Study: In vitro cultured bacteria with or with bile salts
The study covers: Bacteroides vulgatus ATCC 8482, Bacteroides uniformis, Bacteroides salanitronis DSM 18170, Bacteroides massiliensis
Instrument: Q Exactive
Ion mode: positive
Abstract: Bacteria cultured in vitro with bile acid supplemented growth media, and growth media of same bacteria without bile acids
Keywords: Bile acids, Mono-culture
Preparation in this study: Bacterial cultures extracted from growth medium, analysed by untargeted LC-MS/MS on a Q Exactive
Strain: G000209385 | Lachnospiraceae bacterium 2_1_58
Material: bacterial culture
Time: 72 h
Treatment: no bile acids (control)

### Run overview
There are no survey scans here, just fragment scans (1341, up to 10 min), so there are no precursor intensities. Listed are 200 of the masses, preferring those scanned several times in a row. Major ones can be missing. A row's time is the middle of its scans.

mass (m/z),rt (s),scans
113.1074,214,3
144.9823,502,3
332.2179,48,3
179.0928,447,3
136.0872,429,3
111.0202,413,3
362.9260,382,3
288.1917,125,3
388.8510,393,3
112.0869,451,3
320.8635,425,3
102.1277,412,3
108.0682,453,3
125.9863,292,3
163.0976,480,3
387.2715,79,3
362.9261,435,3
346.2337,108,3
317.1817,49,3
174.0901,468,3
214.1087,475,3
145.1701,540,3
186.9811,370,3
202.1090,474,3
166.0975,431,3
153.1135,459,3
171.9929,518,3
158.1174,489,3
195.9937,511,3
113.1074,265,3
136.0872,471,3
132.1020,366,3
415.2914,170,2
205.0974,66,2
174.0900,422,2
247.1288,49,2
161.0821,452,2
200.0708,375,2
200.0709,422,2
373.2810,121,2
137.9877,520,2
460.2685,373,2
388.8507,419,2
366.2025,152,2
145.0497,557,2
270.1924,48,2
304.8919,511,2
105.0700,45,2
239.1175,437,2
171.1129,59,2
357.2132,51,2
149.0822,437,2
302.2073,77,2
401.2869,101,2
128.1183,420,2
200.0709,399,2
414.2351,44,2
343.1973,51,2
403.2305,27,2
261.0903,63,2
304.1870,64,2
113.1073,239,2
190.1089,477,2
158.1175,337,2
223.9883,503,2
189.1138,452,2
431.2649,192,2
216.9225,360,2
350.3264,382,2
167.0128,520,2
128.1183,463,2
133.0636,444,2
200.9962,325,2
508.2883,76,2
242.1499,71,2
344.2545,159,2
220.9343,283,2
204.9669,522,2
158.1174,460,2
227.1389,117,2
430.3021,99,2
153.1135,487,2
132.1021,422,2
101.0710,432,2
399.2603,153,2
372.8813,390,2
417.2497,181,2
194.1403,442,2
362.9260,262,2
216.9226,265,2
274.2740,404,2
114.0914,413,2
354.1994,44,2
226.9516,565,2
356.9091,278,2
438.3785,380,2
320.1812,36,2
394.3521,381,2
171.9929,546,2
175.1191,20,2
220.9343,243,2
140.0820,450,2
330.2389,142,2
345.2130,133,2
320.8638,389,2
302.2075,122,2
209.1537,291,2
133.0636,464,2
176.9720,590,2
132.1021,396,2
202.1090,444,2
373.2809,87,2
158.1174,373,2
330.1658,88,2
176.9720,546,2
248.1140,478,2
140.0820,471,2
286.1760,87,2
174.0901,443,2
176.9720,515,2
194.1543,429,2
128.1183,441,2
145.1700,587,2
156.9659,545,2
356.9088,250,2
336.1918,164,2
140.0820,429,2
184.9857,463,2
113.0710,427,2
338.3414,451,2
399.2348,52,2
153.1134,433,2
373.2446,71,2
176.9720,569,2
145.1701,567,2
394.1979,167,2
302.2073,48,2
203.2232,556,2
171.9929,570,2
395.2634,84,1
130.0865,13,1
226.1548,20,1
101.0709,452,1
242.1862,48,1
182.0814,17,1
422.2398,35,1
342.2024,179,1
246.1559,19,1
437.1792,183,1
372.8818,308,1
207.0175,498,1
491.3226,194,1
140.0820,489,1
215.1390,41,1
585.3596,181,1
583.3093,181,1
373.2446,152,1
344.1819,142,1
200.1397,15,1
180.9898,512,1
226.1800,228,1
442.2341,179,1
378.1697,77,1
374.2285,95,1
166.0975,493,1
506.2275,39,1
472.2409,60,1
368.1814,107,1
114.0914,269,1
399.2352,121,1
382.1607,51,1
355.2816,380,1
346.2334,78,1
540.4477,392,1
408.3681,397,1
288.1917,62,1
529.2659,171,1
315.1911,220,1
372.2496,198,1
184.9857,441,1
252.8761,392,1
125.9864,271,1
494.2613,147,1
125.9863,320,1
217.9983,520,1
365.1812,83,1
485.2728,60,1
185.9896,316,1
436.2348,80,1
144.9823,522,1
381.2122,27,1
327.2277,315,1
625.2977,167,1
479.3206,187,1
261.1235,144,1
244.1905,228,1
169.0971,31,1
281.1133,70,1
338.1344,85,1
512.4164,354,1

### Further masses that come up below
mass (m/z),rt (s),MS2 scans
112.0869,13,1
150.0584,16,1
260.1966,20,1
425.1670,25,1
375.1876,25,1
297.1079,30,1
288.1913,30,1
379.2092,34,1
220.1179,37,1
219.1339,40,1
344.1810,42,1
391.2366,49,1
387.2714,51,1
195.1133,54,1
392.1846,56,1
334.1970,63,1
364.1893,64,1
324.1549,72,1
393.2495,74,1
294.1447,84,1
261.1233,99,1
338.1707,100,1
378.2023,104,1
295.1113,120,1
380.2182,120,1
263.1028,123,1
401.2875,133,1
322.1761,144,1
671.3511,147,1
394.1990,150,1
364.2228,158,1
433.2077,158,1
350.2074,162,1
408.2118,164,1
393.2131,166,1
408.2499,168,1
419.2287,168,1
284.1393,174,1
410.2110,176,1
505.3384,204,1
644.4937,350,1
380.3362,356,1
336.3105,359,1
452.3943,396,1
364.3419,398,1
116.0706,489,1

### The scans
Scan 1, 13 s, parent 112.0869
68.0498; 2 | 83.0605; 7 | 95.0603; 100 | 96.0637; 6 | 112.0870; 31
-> Best structure, with high confidence: Histamine, NCCc1c[nH]cn1 (C5H9N3, [M+H]+). Confidence 0.97.
Possible structures for C5H9N3 [M+H]+ (probability): Histamine, NCCc1c[nH]cn1 97% | none of these 3%
Peaks: 83.0605 = C4H7N2+ loss of CH3N | 95.0603 = C5H7N2+ loss of NH3 | 112.0870 = precursor

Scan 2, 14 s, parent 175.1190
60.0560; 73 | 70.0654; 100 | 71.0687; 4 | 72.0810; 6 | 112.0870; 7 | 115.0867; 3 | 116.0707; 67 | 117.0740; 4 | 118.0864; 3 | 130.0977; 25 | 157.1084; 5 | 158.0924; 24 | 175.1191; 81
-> Putatively Arginine (C6H14N4O2, [M+H]+): N=C(N)NCCCC(N)C(=O)O.
Peaks: 70.0654 = C4H8N+ | 72.0810 = C4H10N+ | 112.0870 = C5H10N3+ loss of CH5NO2 | 115.0867 = C5H11N2O+ loss of CH4N2O | 116.0707 = C5H10NO2+ loss of CH5N3 | 130.0977 = C5H12N3O+ loss of CH3NO | 157.1084 = C6H13N4O+ loss of H2O | 158.0924 = C6H12N3O2+ loss of NH3 | 175.1191 = precursor

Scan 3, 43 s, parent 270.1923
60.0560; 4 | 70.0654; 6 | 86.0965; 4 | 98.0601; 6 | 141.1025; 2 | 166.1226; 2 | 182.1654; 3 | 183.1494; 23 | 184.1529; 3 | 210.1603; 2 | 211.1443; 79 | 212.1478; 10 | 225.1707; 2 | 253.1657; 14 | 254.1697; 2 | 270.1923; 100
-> [M+H]+ of C12H23N5O2; a weak lead is cyclo(L-Leu-Arg), CC(C)CC1NC(=O)C(CCCNC(=N)N)NC1=O or something close to it. Confidence 0.51.
Possible structures for C12H23N5O2 [M+H]+ (probability): cyclo(L-Leu-Arg), CC(C)CC1NC(=O)C(CCCNC(=N)N)NC1=O 36% | CCC(C)C1NC(=O)C(CCCNC(=N)N)NC1=O (in silico) 8% | none of these 56%
Peaks: 70.0654 = C4H8N+ | 86.0965 = C5H12N+ | 98.0601 = C5H8NO+ | 183.1494 = C10H19N2O+ loss of C2H5N3O | 211.1443 = C11H19N2O2+ loss of CH5N3 | 253.1657 = C12H21N4O2+ loss of NH3 | 270.1923 = precursor

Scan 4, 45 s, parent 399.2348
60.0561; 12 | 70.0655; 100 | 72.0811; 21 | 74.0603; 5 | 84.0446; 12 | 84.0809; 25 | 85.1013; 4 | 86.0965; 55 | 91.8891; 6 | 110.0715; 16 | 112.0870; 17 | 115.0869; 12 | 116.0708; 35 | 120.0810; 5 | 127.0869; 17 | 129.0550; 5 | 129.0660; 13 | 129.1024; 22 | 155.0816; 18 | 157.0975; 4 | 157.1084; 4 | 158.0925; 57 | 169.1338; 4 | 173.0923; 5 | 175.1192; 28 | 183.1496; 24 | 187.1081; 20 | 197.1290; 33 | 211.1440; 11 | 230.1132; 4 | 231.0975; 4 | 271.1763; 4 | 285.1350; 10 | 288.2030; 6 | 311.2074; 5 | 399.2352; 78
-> [M+H]+ of C17H30N6O5. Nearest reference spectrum Pyroglutamylisoleucylarginine, CCC(C)C(NC(=O)C1CCC(=O)N1)C(=O)NC(CCCN=C(N)N)C(=O)O; the fit is partial, so an isomer is as likely.
Peaks: 70.0655 = C4H8N+ | 72.0811 = C4H10N+ | 84.0446 = C4H6NO+ | 84.0809 = C5H10N+ | 86.0965 = C5H12N+ | 110.0715 = C5H8N3+ | 112.0870 = C5H10N3+ | 115.0869 = C5H11N2O+ | 116.0708 = C5H10NO2+ | 129.0660 = C5H9N2O2+ | 157.1084 = C6H13N4O+ | 158.0925 = C6H12N3O2+ | 169.1338 = C9H17N2O+ | 175.1192 = C6H15N4O2+ | 197.1290 = C10H17N2O2+ | 271.1763 = C12H23N4O3+ | 311.2074 = C15H27N4O3+ loss of C2H4N2O2 | 399.2352 = precursor

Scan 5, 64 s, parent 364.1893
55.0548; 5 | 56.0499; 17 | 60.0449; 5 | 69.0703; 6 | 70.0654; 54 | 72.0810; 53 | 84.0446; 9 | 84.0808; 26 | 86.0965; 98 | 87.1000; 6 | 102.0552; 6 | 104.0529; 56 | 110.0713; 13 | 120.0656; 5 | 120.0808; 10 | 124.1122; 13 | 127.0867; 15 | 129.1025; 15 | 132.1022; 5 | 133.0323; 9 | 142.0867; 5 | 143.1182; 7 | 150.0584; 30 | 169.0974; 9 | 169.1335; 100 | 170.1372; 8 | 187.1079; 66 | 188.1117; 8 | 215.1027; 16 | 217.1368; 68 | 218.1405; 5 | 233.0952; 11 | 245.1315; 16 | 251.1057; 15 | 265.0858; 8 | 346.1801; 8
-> [M+H]+ of C15H29N3O5S; a weak lead is Leu-Thr-Met, CSCCC(NC(=O)C(NC(=O)C(N)CC(C)C)C(C)O)C(=O)O or something close to it. Confidence 0.51.
Peaks: 55.0548 = C4H7+ | 56.0499 = C3H6N+ | 60.0449 = C2H6NO+ | 69.0703 = C5H9+ | 70.0654 = C4H8N+ | 72.0810 = C4H10N+ | 84.0446 = C4H6NO+ | 84.0808 = C5H10N+ | 86.0965 = C5H12N+ | 102.0552 = C4H8NO2+ | 104.0529 = C4H10NS+ | 110.0713 = C5H8N3+ | 120.0656 = C4H10NO3+ | 120.0808 = C8H10N+ | 124.1122 = C8H14N+ | 127.0867 = C6H11N2O+ | 129.1025 = C6H13N2O+ | 132.1022 = C6H14NO2+ | 133.0323 = C5H9O2S+ | 142.0867 = C7H12NO2+ | 143.1182 = C7H15N2O+ | 150.0584 = C5H12NO2S+ | 169.0974 = C8H13N2O2+ | 169.1335 = C9H17N2O+ | 187.1079 = C8H15N2O3+ | 215.1027 = C9H15N2O4+ | 217.1368 = C10H21N2OS+ | 233.0952 = C9H17N2O3S+ | 245.1315 = C11H21N2O2S+ | 251.1057 = C9H19N2O4S+ | 265.0858 = C9H17N2O5S+ loss of C6H13N | 346.1801 = C15H28N3O4S+ loss of H2O

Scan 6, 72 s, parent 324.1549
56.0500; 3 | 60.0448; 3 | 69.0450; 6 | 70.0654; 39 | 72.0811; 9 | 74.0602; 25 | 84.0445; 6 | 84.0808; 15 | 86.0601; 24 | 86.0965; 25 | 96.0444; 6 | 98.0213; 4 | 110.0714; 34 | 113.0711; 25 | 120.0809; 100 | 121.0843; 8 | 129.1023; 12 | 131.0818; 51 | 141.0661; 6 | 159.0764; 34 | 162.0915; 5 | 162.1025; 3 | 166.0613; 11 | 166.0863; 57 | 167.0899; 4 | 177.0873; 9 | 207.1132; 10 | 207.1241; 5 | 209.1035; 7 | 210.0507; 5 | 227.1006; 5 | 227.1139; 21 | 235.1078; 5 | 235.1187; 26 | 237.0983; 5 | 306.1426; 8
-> Likely Ala-Ser-Phe, CC(N)C(=O)NC(CO)C(=O)NC(Cc1ccccc1)C(=O)O or a close isomer (C15H21N3O5, [M+H]+). Confidence 0.73.
Peaks: 69.0450 = C3H5N2+ | 70.0654 = C4H8N+ | 72.0811 = C4H10N+ | 74.0602 = C3H8NO+ | 84.0445 = C4H6NO+ | 84.0808 = C5H10N+ | 86.0601 = C4H8NO+ | 86.0965 = C5H12N+ | 96.0444 = C5H6NO+ | 110.0714 = C5H8N3+ | 113.0711 = C5H9N2O+ | 120.0809 = C8H10N+ | 129.1023 = C6H13N2O+ | 131.0818 = C5H11N2O2+ | 141.0661 = C6H9N2O2+ | 159.0764 = C6H11N2O3+ | 162.0915 = C10H12NO+ | 166.0613 = C7H8N3O2+ | 166.0863 = C9H12NO2+ | 177.0873 = C6H13N2O4+ | 207.1132 = C11H15N2O2+ | 210.0507 = C8H8N3O4+ | 235.1078 = C12H15N2O3+ loss of C3H7NO2

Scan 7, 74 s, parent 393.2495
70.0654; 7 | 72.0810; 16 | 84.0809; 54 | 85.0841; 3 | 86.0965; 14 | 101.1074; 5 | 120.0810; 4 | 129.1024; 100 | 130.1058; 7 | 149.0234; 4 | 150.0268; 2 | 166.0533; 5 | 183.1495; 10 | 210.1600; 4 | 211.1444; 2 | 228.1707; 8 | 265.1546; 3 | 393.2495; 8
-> [M+H]+ of C20H32N4O4; a weak lead is Val-Lys-Phe, CC(C)C(N)C(=O)NC(CCCCN)C(=O)NC(Cc1ccccc1)C(=O)O or something close to it. Confidence 0.53.
Possible structures for C20H32N4O4 [M+H]+ (probability): Val-Lys-Phe, CC(C)C(N)C(=O)NC(CCCCN)C(=O)NC(Cc1ccccc1)C(=O)O 43% | none of these 57%
Peaks: 70.0654 = C4H8N+ | 72.0810 = C4H10N+ | 84.0809 = C5H10N+ | 86.0965 = C5H12N+ | 101.1074 = C5H13N2+ | 120.0810 = C8H10N+ | 129.1024 = C6H13N2O+ | 149.0234 = C8H5O3+ | 183.1495 = C10H19N2O+ | 228.1707 = C11H22N3O2+ | 393.2495 = precursor

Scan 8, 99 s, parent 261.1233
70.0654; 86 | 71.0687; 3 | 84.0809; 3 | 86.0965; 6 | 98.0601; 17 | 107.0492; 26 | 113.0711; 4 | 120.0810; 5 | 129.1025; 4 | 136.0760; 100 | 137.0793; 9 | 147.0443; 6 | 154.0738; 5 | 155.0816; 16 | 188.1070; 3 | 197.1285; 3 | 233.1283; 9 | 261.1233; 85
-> Putatively cyclo(tyrosyl-prolyl) (C14H16N2O3, [M+H]+): N1=C(O)C2CCCN2C(=O)C1Cc1ccc(O)cc1.
Peaks: 70.0654 = C4H8N+ pyrrolinium (proline/pyrrolidine immonium) | 98.0601 = C5H8NO+ | 107.0492 = C7H7O+ hydroxybenzyl | 113.0711 = C5H9N2O+ | 136.0760 = C8H10NO+ tyrosine immonium | 147.0443 = C9H7O2+ | 155.0816 = C7H11N2O2+ | 188.1070 = C12H14NO+ loss of C2H3NO2 | 233.1283 = C13H17N2O2+ loss of CO | 261.1233 = precursor

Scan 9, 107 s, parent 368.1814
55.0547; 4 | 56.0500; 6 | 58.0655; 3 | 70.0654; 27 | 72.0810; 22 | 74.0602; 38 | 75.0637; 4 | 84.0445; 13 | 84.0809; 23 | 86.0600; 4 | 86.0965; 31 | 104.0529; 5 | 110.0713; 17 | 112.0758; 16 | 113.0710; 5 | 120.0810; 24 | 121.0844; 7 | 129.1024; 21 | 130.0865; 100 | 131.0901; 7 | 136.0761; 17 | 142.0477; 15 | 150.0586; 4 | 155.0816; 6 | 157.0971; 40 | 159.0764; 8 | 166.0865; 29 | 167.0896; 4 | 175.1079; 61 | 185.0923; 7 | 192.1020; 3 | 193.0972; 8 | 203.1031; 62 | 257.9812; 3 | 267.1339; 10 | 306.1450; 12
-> [M+H]+ of C17H25N3O6; a weak lead is Thr-Thr-Phe, CC(O)C(N)C(=O)NC(C(=O)NC(Cc1ccccc1)C(=O)O)C(C)O or something close to it. Confidence 0.68.
Peaks: 56.0500 = C3H6N+ | 70.0654 = C4H8N+ | 72.0810 = C4H10N+ | 74.0602 = C3H8NO+ | 84.0445 = C4H6NO+ | 84.0809 = C5H10N+ | 86.0965 = C5H12N+ | 110.0713 = C5H8N3+ | 112.0758 = C6H10NO+ | 113.0710 = C5H9N2O+ | 120.0810 = C8H10N+ | 129.1024 = C6H13N2O+ | 130.0865 = C6H12NO2+ | 136.0761 = C8H10NO+ | 155.0816 = C7H11N2O2+ | 157.0971 = C7H13N2O2+ | 159.0764 = C6H11N2O3+ | 166.0865 = C9H12NO2+ | 175.1079 = C7H15N2O3+ | 185.0923 = C8H13N2O3+ | 193.0972 = C10H13N2O2+ | 203.1031 = C8H15N2O4+ | 267.1339 = C13H19N2O4+ | 306.1450 = C15H20N3O4+ loss of C2H6O2

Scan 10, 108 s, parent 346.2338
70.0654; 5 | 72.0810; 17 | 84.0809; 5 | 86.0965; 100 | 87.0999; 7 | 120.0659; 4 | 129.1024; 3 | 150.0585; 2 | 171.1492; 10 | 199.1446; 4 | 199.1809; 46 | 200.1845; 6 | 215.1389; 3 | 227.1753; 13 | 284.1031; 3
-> [M+H]+ of C16H31N3O5; a weak lead is Leu-Leu-Thr, CC(C)CC(N)C(=O)NC(CC(C)C)C(=O)NC(C(=O)O)C(C)O or something close to it. Confidence 0.51. Class: Polypeptides.
Peaks: 70.0654 = C4H8N+ | 72.0810 = C4H10N+ | 84.0809 = C5H10N+ | 86.0965 = C5H12N+ | 171.1492 = C9H19N2O+ | 199.1446 = C10H19N2O2+ | 199.1809 = C11H23N2O+ | 227.1753 = C12H23N2O2+

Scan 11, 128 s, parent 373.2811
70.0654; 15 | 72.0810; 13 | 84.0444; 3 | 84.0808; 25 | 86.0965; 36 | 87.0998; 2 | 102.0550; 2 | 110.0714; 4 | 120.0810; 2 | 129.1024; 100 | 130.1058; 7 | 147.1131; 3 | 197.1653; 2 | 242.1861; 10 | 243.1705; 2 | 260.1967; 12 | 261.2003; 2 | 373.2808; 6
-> [M+H]+ of C18H36N4O4; a weak lead is Lys-Ile-Leu, CCC(C)C(NC(=O)C(N)CCCCN)C(=O)NC(CC(C)C)C(=O)O or something close to it. Confidence 0.52. Class: Polypeptides.
Peaks: 70.0654 = C4H8N+ | 72.0810 = C4H10N+ | 84.0808 = C5H10N+ | 86.0965 = C5H12N+ | 110.0714 = C5H8N3+ | 129.1024 = C6H13N2O+ | 242.1861 = C12H24N3O2+ | 260.1967 = C12H26N3O3+ | 373.2808 = precursor

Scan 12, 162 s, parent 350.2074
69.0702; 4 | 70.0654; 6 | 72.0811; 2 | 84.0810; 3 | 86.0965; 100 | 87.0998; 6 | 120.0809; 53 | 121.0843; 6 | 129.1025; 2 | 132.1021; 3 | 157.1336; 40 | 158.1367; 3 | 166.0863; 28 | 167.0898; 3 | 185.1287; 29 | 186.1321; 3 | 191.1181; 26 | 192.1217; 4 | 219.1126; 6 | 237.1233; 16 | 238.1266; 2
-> Likely Ile-Ala-Phe, CCC(C)C(N)C(=O)NC(C)C(=O)NC(Cc1ccccc1)C(=O)O or a close isomer (C18H27N3O4, [M+H]+). Confidence 0.72.
Peaks: 70.0654 = C4H8N+ | 86.0965 = C5H12N+ | 120.0809 = C8H10N+ | 157.1336 = C8H17N2O+ | 166.0863 = C9H12NO2+ | 185.1287 = C9H17N2O2+ | 191.1181 = C11H15N2O+ | 219.1126 = C12H15N2O2+ | 237.1233 = C12H17N2O3+

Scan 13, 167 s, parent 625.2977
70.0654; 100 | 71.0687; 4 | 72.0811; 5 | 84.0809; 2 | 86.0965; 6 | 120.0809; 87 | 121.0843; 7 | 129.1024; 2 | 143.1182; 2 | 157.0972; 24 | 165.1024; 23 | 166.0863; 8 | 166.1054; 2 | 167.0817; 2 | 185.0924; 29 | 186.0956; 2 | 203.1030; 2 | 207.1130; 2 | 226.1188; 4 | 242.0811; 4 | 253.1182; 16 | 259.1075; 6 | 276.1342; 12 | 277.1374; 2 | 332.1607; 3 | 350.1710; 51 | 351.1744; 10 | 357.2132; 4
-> [M+H]+ of C31H40N6O8; a weak lead is NC(=O)CCC(NC(=O)C(N)Cc1ccccc1)C(=O)N1CCCC1C(=O)NC(CO)C(=O)NC(Cc1ccccc1)C(=O)O or something close to it. Confidence 0.62.
Peaks: 70.0654 = C4H8N+ | 72.0811 = C4H10N+ | 86.0965 = C5H12N+ | 120.0809 = C8H10N+ | 157.0972 = C7H13N2O2+ | 165.1024 = C9H13N2O+ | 166.0863 = C9H12NO2+ | 185.0924 = C8H13N2O3+ | 242.0811 = C14H12NO3+ | 253.1182 = C12H17N2O4+ | 259.1075 = C14H15N2O3+ | 276.1342 = C14H18N3O3+ | 350.1710 = C17H24N3O5+

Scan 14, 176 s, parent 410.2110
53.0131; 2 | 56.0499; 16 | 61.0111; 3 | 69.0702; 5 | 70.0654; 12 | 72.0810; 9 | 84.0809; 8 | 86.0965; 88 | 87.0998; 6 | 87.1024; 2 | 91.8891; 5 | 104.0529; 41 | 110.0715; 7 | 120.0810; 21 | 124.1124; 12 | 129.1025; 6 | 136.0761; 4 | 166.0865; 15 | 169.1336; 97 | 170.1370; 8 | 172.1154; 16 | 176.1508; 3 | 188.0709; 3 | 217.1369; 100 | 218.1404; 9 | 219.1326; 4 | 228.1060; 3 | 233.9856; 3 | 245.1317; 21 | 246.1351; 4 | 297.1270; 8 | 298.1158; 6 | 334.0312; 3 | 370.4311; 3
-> [M+H]+ of C20H31N3O4S; a weak lead is Ile-Met-Phe, CCC(C)C(N)C(=O)NC(CCSC)C(=O)NC(Cc1ccccc1)C(=O)O or something close to it. Confidence 0.52.
Possible structures for C20H31N3O4S [M+H]+ (probability): Ile-Met-Phe, CCC(C)C(N)C(=O)NC(CCSC)C(=O)NC(Cc1ccccc1)C(=O)O 13% | Leu-Met-Phe, CSCCC(NC(=O)C(N)CC(C)C)C(=O)NC(Cc1ccccc1)C(=O)O 7% | none of these 80%
Peaks: 56.0499 = C3H6N+ | 69.0702 = C5H9+ | 70.0654 = C4H8N+ | 72.0810 = C4H10N+ | 84.0809 = C5H10N+ | 86.0965 = C5H12N+ | 104.0529 = C4H10NS+ | 110.0715 = C5H8N3+ | 120.0810 = C8H10N+ | 124.1124 = C8H14N+ | 129.1025 = C6H13N2O+ | 136.0761 = C8H10NO+ | 166.0865 = C9H12NO2+ | 169.1336 = C9H17N2O+ | 172.1154 = C9H18NS+ | 217.1369 = C10H21N2OS+ | 245.1317 = C11H21N2O2S+ | 297.1270 = C14H21N2O3S+

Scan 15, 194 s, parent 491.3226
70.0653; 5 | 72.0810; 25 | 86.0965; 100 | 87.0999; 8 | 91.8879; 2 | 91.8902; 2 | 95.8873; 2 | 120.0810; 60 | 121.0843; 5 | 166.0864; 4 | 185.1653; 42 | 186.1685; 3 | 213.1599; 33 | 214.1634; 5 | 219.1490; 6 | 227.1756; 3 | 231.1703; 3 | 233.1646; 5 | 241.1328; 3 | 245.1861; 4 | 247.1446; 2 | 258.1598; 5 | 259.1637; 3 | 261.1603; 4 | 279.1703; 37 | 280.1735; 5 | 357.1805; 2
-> [M+H]+ of C26H42N4O5; a weak lead is CC(C)CC(N)C(=O)NC(CC(C)C)C(=O)NC(C(=O)NC(Cc1ccccc1)C(=O)O)C(C)C or something close to it. Confidence 0.53.
Peaks: 70.0653 = C4H8N+ | 72.0810 = C4H10N+ | 86.0965 = C5H12N+ | 120.0810 = C8H10N+ | 166.0864 = C9H12NO2+ | 185.1653 = C10H21N2O+ | 213.1599 = C11H21N2O2+ | 219.1490 = C13H19N2O+ | 233.1646 = C14H21N2O+ | 258.1598 = C15H20N3O+ | 261.1603 = C15H21N2O2+ | 279.1703 = C15H23N2O3+

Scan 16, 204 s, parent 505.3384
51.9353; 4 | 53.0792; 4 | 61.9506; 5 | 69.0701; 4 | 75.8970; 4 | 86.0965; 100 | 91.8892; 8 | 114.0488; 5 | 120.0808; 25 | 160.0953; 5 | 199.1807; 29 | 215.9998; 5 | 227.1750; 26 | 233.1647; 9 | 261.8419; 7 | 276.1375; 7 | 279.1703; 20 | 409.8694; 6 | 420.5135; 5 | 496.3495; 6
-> [M+H]+ of C27H44N4O5; a weak lead is CC(C)CC(N)C(=O)NC(CC(C)C)C(=O)NC(CC(C)C)C(=O)NC(Cc1ccccc1)C(=O)O or something close to it. Confidence 0.52.
Possible structures for C27H44N4O5 [M+H]+ (probability): CC(C)CC(N)C(=O)NC(CC(C)C)C(=O)NC(CC(C)C)C(=O)NC(Cc1ccccc1)C(=O)O 15% | CCC(C)C(N)C(=O)NC(C(=O)NC(C(=O)NC(Cc1ccccc1)C(=O)O)C(C)CC)C(C)CC 6% | none of these 79%
Peaks: 69.0701 = C5H9+ | 86.0965 = C5H12N+ | 120.0808 = C8H10N+ | 199.1807 = C11H23N2O+ | 227.1750 = C12H23N2O2+ | 233.1647 = C14H21N2O+ | 279.1703 = C15H23N2O3+

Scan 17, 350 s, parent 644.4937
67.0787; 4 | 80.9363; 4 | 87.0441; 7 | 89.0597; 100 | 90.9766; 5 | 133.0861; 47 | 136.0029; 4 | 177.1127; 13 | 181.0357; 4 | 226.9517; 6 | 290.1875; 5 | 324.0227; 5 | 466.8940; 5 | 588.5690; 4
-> [M+NH4]+ of C32H66O11; a weak lead is CCCCCCCCCCCCOCCOCCOCCOCCOCCOCCOCCOCCOCCOCCO or something close to it. Confidence 0.65. Class: Organooxygen compounds.
Peaks: 87.0441 = C4H7O2+ | 89.0597 = C4H9O2+ | 133.0861 = C6H13O3+ | 177.1127 = C8H17O4+

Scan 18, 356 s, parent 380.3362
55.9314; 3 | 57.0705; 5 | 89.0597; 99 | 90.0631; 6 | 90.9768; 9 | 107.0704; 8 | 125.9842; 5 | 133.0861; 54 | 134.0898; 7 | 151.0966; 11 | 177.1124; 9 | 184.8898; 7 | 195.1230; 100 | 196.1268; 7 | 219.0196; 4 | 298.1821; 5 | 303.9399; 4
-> [M+NH4]+ of C20H42O5; a weak lead is 3,6,9,12-Tetraoxatetracosan-1-ol, CCCCCCCCCCCCOCCOCCOCCOCCO or something close to it. Confidence 0.69.
Peaks: 57.0705 = C4H9+ | 107.0704 = C4H11O3+ | 151.0966 = C6H15O4+ | 195.1230 = C8H19O5+

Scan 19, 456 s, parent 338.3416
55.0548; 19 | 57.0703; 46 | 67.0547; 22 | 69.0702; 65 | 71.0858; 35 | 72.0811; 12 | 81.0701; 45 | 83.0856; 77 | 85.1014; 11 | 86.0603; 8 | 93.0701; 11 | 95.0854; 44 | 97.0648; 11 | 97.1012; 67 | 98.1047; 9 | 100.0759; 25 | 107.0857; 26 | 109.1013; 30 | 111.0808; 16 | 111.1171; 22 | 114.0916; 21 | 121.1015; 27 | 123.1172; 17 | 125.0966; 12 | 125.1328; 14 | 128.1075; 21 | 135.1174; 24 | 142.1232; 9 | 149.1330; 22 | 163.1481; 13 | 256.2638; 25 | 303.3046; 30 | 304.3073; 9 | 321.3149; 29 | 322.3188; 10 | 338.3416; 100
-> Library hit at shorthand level: FA 22:1 amide | C22H43NO | [M+H]+.
Peaks: 55.0548 = C4H7+ | 57.0703 = C4H9+ | 67.0547 = C5H7+ | 69.0702 = C5H9+ | 71.0858 = C5H11+ | 81.0701 = C6H9+ | 83.0856 = C6H11+ | 85.1014 = C6H13+ | 86.0603 = C4H8NO+ | 93.0701 = C7H9+ | 95.0854 = C7H11+ | 97.0648 = C6H9O+ | 97.1012 = C7H13+ | 100.0759 = C5H10NO+ | 107.0857 = C8H11+ | 109.1013 = C8H13+ | 111.0808 = C7H11O+ | 111.1171 = C8H15+ | 114.0916 = C6H12NO+ | 121.1015 = C9H13+ | 123.1172 = C9H15+ | 125.0966 = C8H13O+ | 125.1328 = C9H17+ | 128.1075 = C7H14NO+ | 135.1174 = C10H15+ | 142.1232 = C8H16NO+ | 149.1330 = C11H17+ | 163.1481 = C12H19+ | 303.3046 = C22H39+ loss of H2O + NH3 | 321.3149 = C22H41O+ loss of NH3 | 338.3416 = precursor

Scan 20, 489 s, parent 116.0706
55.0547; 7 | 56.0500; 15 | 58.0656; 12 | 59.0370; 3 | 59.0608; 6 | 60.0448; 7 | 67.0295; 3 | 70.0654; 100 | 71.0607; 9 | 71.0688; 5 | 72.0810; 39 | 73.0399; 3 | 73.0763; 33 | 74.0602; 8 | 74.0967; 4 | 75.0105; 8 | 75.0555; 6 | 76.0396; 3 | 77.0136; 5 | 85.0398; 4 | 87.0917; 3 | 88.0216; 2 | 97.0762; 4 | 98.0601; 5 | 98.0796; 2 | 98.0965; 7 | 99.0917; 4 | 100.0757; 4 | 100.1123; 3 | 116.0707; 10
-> Likely Proline, O=C(O)C1CCCN1 (C5H9NO2, [M+H]+). Confidence 0.71.
Possible structures for C5H9NO2 [M+H]+ (probability): Proline, O=C(O)C1CCCN1 71% | 2-(prop-1-enylamino)acetic acid, CC=CNCC(=O)O 5% | none of these 24%
Peaks: 55.0547 = C4H7+ loss of CH3NO2 | 56.0500 = C3H6N+ loss of C2H4O2 | 58.0656 = C3H8N+ loss of C2H2O2 | 60.0448 = C2H6NO+ loss of C3H4O | 70.0654 = C4H8N+ pyrrolinium (proline/pyrrolidine immonium) | 72.0810 = C4H10N+ loss of CO2 | 74.0602 = C3H8NO+ loss of C2H2O | 98.0601 = C5H8NO+ loss of H2O | 116.0707 = precursor

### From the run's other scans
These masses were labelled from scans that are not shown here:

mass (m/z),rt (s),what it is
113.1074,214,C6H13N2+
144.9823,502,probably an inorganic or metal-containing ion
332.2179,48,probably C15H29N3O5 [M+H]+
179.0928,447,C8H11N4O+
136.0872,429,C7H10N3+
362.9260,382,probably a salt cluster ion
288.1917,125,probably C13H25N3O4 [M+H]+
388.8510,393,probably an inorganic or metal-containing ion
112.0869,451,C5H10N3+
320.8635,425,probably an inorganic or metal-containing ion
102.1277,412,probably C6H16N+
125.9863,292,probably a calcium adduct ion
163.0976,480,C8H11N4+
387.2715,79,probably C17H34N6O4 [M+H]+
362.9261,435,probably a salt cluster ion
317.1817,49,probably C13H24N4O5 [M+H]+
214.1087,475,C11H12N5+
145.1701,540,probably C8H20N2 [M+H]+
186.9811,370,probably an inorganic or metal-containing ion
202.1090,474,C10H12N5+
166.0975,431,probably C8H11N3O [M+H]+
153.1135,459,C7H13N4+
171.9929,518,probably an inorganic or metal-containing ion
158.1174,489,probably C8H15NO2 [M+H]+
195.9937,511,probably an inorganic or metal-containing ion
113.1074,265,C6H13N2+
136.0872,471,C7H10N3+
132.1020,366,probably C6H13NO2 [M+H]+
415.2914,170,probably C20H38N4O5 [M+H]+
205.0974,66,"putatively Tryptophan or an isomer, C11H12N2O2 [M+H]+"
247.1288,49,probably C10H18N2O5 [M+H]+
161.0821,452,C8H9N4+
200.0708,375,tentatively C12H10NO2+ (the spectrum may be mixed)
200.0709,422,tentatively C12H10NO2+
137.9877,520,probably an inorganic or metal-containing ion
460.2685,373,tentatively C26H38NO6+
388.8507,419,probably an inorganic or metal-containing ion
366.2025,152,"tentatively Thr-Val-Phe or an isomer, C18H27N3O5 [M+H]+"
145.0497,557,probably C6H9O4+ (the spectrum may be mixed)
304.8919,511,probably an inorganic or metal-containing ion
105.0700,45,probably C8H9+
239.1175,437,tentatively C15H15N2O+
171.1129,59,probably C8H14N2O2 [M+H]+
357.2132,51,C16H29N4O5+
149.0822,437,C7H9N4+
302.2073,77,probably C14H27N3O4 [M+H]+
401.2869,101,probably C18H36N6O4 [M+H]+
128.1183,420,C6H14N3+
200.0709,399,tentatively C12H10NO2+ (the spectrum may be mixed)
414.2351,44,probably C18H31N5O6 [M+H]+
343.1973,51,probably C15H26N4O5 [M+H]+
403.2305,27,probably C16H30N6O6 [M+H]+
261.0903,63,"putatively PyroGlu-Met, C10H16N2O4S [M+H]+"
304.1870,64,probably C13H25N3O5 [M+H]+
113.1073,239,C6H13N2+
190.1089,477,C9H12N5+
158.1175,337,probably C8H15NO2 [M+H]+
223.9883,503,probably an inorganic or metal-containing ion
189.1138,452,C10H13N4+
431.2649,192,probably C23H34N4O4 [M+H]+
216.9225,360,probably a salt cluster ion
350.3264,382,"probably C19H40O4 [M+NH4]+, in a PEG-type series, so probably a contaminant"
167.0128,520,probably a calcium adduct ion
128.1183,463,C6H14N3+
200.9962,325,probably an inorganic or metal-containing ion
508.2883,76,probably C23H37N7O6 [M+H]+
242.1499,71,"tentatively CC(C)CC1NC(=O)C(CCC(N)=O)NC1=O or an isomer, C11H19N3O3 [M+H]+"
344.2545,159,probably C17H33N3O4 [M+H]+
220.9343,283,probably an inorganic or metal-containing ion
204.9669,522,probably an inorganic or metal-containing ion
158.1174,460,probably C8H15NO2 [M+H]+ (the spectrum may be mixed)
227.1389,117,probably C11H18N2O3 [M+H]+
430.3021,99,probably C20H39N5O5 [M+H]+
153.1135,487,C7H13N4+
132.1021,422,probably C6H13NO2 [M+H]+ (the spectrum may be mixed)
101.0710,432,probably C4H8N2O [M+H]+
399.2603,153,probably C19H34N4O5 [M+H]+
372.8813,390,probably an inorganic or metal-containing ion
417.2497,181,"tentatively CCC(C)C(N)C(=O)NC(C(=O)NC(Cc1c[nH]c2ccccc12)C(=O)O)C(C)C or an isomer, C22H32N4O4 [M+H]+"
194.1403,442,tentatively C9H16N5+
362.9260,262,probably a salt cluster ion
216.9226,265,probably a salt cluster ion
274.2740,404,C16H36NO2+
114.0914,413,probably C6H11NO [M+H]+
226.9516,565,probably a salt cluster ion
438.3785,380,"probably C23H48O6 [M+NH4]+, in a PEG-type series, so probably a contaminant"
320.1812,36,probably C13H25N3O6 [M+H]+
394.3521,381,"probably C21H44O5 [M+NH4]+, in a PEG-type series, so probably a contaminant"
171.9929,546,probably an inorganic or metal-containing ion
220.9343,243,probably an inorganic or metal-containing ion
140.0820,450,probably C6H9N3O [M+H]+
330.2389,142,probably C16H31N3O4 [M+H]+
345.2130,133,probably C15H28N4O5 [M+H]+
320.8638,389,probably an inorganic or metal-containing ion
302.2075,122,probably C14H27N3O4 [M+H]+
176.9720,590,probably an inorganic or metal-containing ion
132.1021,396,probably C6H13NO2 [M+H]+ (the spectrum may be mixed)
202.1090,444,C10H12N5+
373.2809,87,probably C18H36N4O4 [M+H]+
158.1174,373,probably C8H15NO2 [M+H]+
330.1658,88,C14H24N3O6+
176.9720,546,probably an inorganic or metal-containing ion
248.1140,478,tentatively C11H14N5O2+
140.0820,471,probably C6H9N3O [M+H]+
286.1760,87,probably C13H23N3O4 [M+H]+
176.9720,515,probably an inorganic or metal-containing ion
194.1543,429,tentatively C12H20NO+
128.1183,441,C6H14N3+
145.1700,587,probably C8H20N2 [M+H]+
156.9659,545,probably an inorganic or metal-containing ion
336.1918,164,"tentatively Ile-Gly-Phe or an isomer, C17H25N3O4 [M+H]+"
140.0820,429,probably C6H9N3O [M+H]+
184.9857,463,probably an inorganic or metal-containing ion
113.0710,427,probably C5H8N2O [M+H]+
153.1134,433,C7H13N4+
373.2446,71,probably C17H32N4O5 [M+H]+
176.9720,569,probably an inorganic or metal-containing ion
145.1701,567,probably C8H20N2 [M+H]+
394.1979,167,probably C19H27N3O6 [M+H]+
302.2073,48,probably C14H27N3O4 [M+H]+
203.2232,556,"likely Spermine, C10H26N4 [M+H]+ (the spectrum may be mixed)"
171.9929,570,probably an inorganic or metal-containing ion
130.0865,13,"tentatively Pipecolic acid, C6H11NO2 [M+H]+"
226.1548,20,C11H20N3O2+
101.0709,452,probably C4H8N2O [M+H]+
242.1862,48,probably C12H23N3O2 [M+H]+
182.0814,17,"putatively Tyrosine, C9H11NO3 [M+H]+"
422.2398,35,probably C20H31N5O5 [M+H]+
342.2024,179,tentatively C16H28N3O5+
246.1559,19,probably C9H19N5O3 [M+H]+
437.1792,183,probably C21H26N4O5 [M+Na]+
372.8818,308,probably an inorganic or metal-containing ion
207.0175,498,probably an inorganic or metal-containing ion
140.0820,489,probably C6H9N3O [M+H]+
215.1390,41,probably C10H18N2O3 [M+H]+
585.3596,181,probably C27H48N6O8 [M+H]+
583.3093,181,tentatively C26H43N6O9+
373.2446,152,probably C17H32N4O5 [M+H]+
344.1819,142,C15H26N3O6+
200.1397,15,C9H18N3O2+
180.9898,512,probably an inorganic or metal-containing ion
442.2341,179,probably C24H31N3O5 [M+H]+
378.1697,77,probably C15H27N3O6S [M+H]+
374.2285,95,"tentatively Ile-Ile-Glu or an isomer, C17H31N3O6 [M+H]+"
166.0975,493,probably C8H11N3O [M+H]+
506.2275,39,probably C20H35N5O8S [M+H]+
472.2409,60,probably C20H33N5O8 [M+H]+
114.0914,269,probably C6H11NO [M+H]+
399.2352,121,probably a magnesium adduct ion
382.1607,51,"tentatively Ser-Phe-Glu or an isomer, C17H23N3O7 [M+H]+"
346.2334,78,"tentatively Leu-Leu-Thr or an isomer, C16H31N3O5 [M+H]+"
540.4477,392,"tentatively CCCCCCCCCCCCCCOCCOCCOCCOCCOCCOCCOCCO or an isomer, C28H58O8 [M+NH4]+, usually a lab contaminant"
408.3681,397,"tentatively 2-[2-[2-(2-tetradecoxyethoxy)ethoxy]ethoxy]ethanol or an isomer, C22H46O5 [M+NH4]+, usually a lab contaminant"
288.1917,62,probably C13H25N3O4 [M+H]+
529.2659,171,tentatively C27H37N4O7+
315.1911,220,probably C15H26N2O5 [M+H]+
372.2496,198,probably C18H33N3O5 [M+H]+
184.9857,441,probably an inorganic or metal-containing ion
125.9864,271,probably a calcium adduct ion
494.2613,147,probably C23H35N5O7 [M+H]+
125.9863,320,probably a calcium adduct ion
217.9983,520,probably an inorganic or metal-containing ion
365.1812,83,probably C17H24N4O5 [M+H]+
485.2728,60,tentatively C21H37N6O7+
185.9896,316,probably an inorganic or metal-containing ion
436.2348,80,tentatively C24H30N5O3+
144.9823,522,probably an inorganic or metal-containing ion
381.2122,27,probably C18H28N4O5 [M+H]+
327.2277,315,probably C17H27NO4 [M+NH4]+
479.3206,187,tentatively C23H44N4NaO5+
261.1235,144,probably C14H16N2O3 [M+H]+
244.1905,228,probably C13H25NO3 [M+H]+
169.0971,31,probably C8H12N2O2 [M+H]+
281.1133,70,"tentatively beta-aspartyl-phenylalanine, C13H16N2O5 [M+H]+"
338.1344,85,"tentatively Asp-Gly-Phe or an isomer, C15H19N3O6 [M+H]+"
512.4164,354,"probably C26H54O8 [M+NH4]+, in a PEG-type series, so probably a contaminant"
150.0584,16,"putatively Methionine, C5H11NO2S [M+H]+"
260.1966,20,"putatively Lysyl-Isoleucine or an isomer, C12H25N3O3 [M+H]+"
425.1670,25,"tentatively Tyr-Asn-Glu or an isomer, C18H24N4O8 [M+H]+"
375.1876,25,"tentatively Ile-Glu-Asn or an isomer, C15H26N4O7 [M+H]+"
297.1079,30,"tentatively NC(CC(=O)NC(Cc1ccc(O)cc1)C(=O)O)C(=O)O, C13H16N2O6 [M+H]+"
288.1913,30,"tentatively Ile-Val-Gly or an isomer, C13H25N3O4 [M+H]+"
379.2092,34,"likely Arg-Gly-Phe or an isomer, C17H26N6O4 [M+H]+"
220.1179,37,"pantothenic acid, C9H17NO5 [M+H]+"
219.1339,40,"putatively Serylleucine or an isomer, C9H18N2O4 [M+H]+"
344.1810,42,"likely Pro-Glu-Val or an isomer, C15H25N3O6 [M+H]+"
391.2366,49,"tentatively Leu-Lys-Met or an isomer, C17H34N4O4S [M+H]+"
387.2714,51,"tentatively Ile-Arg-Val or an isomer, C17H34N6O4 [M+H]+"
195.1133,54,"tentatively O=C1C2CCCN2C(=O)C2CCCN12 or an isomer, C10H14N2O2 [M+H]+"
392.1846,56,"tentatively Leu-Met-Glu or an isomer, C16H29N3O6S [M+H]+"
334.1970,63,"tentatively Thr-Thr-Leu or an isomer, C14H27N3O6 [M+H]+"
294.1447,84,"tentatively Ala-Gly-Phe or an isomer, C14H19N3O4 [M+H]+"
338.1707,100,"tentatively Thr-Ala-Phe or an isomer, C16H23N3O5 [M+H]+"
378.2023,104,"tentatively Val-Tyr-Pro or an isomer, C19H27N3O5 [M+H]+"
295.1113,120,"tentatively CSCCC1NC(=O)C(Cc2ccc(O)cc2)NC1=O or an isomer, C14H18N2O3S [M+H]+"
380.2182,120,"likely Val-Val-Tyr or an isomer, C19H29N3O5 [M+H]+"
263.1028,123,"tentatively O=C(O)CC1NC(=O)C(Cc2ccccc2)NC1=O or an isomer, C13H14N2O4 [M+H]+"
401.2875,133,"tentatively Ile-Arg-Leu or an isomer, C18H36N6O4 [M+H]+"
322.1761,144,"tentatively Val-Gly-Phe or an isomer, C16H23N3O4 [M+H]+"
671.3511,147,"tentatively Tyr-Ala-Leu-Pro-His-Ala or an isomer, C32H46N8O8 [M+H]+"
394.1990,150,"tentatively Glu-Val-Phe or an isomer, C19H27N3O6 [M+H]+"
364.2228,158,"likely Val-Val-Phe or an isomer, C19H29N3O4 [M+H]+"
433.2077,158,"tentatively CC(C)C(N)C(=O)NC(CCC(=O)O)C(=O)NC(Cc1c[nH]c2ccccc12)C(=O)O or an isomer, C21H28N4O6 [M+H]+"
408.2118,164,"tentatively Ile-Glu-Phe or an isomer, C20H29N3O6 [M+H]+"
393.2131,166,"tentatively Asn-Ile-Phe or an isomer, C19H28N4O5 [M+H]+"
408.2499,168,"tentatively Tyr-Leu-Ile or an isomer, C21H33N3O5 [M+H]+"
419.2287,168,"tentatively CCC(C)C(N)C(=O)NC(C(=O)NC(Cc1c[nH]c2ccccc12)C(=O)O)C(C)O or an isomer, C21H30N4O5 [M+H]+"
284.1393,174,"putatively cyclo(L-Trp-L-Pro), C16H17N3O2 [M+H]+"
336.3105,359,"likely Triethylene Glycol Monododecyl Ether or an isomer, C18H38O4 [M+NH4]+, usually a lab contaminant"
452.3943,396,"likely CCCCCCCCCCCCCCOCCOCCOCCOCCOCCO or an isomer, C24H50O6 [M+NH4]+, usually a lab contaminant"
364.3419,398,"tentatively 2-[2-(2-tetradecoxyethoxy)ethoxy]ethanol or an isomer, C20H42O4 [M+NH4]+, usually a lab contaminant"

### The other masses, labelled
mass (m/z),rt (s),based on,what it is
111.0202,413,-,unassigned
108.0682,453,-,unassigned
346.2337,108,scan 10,"tentatively Leu-Leu-Thr or an isomer, C16H31N3O5 [M+H]+"
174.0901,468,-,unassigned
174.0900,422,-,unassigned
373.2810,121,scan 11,"tentatively Lys-Ile-Leu or an isomer, C18H36N4O4 [M+H]+"
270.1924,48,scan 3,"tentatively cyclo(L-Leu-Arg) or an isomer, C12H23N5O2 [M+H]+"
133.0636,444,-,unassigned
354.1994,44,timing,probably [M+Na]+ of the molecule that gives 332.2179 (C15H29N3O5)
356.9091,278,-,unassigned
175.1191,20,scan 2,"putatively Arginine, C6H14N4O2 [M+H]+"
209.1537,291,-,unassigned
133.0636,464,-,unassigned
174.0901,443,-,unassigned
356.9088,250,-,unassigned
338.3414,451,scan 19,"putatively FA 22:1 amide, C22H43NO [M+H]+, usually a lab contaminant"
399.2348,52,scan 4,"tentatively Pyroglutamylisoleucylarginine or an isomer, C17H30N6O5 [M+H]+"
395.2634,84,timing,probably [M+Na]+ of the molecule that gives 373.2809 (C18H36N4O4)
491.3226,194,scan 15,"tentatively CC(C)CC(N)C(=O)NC(CC(C)C)C(=O)NC(C(=O)NC(Cc1ccccc1)C(=O)O)C(C)C or an isomer, C26H42N4O5 [M+H]+"
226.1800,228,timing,probably [M+H-H2O]+ of the molecule that gives 244.1905 (C13H25NO3)
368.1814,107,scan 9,"tentatively Thr-Thr-Phe or an isomer, C17H25N3O6 [M+H]+"
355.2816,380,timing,"probably [M+Na]+ of the molecule that gives 350.3264 (C19H40O4), in a PEG-type series, so probably a contaminant"
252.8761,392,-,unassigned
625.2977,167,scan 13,"tentatively NC(=O)CCC(NC(=O)C(N)Cc1ccccc1)C(=O)N1CCCC1C(=O)NC(CO)C(=O)NC(Cc1ccccc1)C(=O)O or an isomer, C31H40N6O8 [M+H]+"
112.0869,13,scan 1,"Histamine, C5H9N3 [M+H]+"
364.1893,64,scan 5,"tentatively Leu-Thr-Met or an isomer, C15H29N3O5S [M+H]+"
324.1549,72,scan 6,"likely Ala-Ser-Phe or an isomer, C15H21N3O5 [M+H]+"
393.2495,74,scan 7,"tentatively Val-Lys-Phe or an isomer, C20H32N4O4 [M+H]+"
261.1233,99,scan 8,"putatively cyclo(tyrosyl-prolyl), C14H16N2O3 [M+H]+"
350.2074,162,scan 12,"likely Ile-Ala-Phe or an isomer, C18H27N3O4 [M+H]+"
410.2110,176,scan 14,"tentatively Ile-Met-Phe or an isomer, C20H31N3O4S [M+H]+"
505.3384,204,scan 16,"tentatively CC(C)CC(N)C(=O)NC(CC(C)C)C(=O)NC(CC(C)C)C(=O)NC(Cc1ccccc1)C(=O)O or an isomer, C27H44N4O5 [M+H]+"
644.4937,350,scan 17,"tentatively CCCCCCCCCCCCOCCOCCOCCOCCOCCOCCOCCOCCOCCOCCO or an isomer, C32H66O11 [M+NH4]+, usually a lab contaminant"
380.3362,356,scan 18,"tentatively 3,6,9,12-Tetraoxatetracosan-1-ol or an isomer, C20H42O5 [M+NH4]+, usually a lab contaminant"
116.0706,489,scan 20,"likely Proline, C5H9NO2 [M+H]+"

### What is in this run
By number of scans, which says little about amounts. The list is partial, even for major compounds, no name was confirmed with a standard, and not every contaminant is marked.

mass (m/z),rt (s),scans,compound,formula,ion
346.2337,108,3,tentatively Leu-Leu-Thr or an isomer,C16H31N3O5,[M+H]+
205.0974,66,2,putatively Tryptophan or an isomer,C11H12N2O2,[M+H]+
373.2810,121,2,tentatively Lys-Ile-Leu or an isomer,C18H36N4O4,[M+H]+
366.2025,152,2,tentatively Thr-Val-Phe or an isomer,C18H27N3O5,[M+H]+
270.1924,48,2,tentatively cyclo(L-Leu-Arg) or an isomer,C12H23N5O2,[M+H]+
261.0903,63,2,putatively PyroGlu-Met,C10H16N2O4S,[M+H]+
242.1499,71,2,tentatively CC(C)CC1NC(=O)C(CCC(N)=O)NC1=O or an isomer,C11H19N3O3,[M+H]+
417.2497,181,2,tentatively CCC(C)C(N)C(=O)NC(C(=O)NC(Cc1c[nH]c2ccccc12)C(=O)O)C(C)C or an isomer,C22H32N4O4,[M+H]+
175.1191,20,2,putatively Arginine,C6H14N4O2,[M+H]+
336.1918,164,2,tentatively Ile-Gly-Phe or an isomer,C17H25N3O4,[M+H]+
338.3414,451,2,"putatively FA 22:1 amide, usually a lab contaminant",C22H43NO,[M+H]+
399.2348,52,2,tentatively Pyroglutamylisoleucylarginine or an isomer,C17H30N6O5,[M+H]+
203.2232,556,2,likely Spermine (the spectrum may be mixed),C10H26N4,[M+H]+
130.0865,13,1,tentatively Pipecolic acid,C6H11NO2,[M+H]+
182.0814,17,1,putatively Tyrosine,C9H11NO3,[M+H]+
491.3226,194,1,tentatively CC(C)CC(N)C(=O)NC(CC(C)C)C(=O)NC(C(=O)NC(Cc1ccccc1)C(=O)O)C(C)C or an isomer,C26H42N4O5,[M+H]+
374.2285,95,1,tentatively Ile-Ile-Glu or an isomer,C17H31N3O6,[M+H]+
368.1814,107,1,tentatively Thr-Thr-Phe or an isomer,C17H25N3O6,[M+H]+
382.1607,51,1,tentatively Ser-Phe-Glu or an isomer,C17H23N3O7,[M+H]+
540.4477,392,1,"tentatively CCCCCCCCCCCCCCOCCOCCOCCOCCOCCOCCOCCO or an isomer, usually a lab contaminant",C28H58O8,[M+NH4]+
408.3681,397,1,"tentatively 2-[2-[2-(2-tetradecoxyethoxy)ethoxy]ethoxy]ethanol or an isomer, usually a lab contaminant",C22H46O5,[M+NH4]+
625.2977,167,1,tentatively NC(=O)CCC(NC(=O)C(N)Cc1ccccc1)C(=O)N1CCCC1C(=O)NC(CO)C(=O)NC(Cc1ccccc1)C(=O)O or an isomer,C31H40N6O8,[M+H]+
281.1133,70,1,tentatively beta-aspartyl-phenylalanine,C13H16N2O5,[M+H]+
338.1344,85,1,tentatively Asp-Gly-Phe or an isomer,C15H19N3O6,[M+H]+
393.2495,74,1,tentatively Val-Lys-Phe or an isomer,C20H32N4O4,[M+H]+
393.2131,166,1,tentatively Asn-Ile-Phe or an isomer,C19H28N4O5,[M+H]+
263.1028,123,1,tentatively O=C(O)CC1NC(=O)C(Cc2ccccc2)NC1=O or an isomer,C13H14N2O4,[M+H]+
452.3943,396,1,"likely CCCCCCCCCCCCCCOCCOCCOCCOCCOCCO or an isomer, usually a lab contaminant",C24H50O6,[M+NH4]+
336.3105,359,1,"likely Triethylene Glycol Monododecyl Ether or an isomer, usually a lab contaminant",C18H38O4,[M+NH4]+
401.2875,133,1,tentatively Ile-Arg-Leu or an isomer,C18H36N6O4,[M+H]+
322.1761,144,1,tentatively Val-Gly-Phe or an isomer,C16H23N3O4,[M+H]+
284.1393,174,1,putatively cyclo(L-Trp-L-Pro),C16H17N3O2,[M+H]+
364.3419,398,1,"tentatively 2-[2-(2-tetradecoxyethoxy)ethoxy]ethanol or an isomer, usually a lab contaminant",C20H42O4,[M+NH4]+
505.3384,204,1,tentatively CC(C)CC(N)C(=O)NC(CC(C)C)C(=O)NC(CC(C)C)C(=O)NC(Cc1ccccc1)C(=O)O or an isomer,C27H44N4O5,[M+H]+
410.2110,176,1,tentatively Ile-Met-Phe or an isomer,C20H31N3O4S,[M+H]+
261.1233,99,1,putatively cyclo(tyrosyl-prolyl),C14H16N2O3,[M+H]+
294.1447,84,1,tentatively Ala-Gly-Phe or an isomer,C14H19N3O4,[M+H]+
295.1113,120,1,tentatively CSCCC1NC(=O)C(Cc2ccc(O)cc2)NC1=O or an isomer,C14H18N2O3S,[M+H]+
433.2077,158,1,tentatively CC(C)C(N)C(=O)NC(CCC(=O)O)C(=O)NC(Cc1c[nH]c2ccccc12)C(=O)O or an isomer,C21H28N4O6,[M+H]+
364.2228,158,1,likely Val-Val-Phe or an isomer,C19H29N3O4,[M+H]+
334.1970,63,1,tentatively Thr-Thr-Leu or an isomer,C14H27N3O6,[M+H]+
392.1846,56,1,tentatively Leu-Met-Glu or an isomer,C16H29N3O6S,[M+H]+
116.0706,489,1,likely Proline,C5H9NO2,[M+H]+
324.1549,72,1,likely Ala-Ser-Phe or an isomer,C15H21N3O5,[M+H]+
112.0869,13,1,Histamine,C5H9N3,[M+H]+
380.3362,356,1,"tentatively 3,6,9,12-Tetraoxatetracosan-1-ol or an isomer, usually a lab contaminant",C20H42O5,[M+NH4]+
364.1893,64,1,tentatively Leu-Thr-Met or an isomer,C15H29N3O5S,[M+H]+
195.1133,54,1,tentatively O=C1C2CCCN2C(=O)C2CCCN12 or an isomer,C10H14N2O2,[M+H]+
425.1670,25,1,tentatively Tyr-Asn-Glu or an isomer,C18H24N4O8,[M+H]+
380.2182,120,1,likely Val-Val-Tyr or an isomer,C19H29N3O5,[M+H]+
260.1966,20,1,putatively Lysyl-Isoleucine or an isomer,C12H25N3O3,[M+H]+
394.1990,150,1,tentatively Glu-Val-Phe or an isomer,C19H27N3O6,[M+H]+
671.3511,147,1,tentatively Tyr-Ala-Leu-Pro-His-Ala or an isomer,C32H46N8O8,[M+H]+
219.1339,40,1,putatively Serylleucine or an isomer,C9H18N2O4,[M+H]+
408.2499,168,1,tentatively Tyr-Leu-Ile or an isomer,C21H33N3O5,[M+H]+
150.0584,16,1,putatively Methionine,C5H11NO2S,[M+H]+
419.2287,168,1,tentatively CCC(C)C(N)C(=O)NC(C(=O)NC(Cc1c[nH]c2ccccc12)C(=O)O)C(C)O or an isomer,C21H30N4O5,[M+H]+
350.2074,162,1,likely Ile-Ala-Phe or an isomer,C18H27N3O4,[M+H]+
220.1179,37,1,pantothenic acid,C9H17NO5,[M+H]+
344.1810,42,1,likely Pro-Glu-Val or an isomer,C15H25N3O6,[M+H]+
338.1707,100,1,tentatively Thr-Ala-Phe or an isomer,C16H23N3O5,[M+H]+
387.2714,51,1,tentatively Ile-Arg-Val or an isomer,C17H34N6O4,[M+H]+
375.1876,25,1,tentatively Ile-Glu-Asn or an isomer,C15H26N4O7,[M+H]+
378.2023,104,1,tentatively Val-Tyr-Pro or an isomer,C19H27N3O5,[M+H]+
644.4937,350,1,"tentatively CCCCCCCCCCCCOCCOCCOCCOCCOCCOCCOCCOCCOCCOCCO or an isomer, usually a lab contaminant",C32H66O11,[M+NH4]+
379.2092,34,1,likely Arg-Gly-Phe or an isomer,C17H26N6O4,[M+H]+
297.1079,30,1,tentatively NC(CC(=O)NC(Cc1ccc(O)cc1)C(=O)O)C(=O)O,C13H16N2O6,[M+H]+
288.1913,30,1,tentatively Ile-Val-Gly or an isomer,C13H25N3O4,[M+H]+
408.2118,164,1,tentatively Ile-Glu-Phe or an isomer,C20H29N3O6,[M+H]+
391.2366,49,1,tentatively Leu-Lys-Met or an isomer,C17H34N4O4S,[M+H]+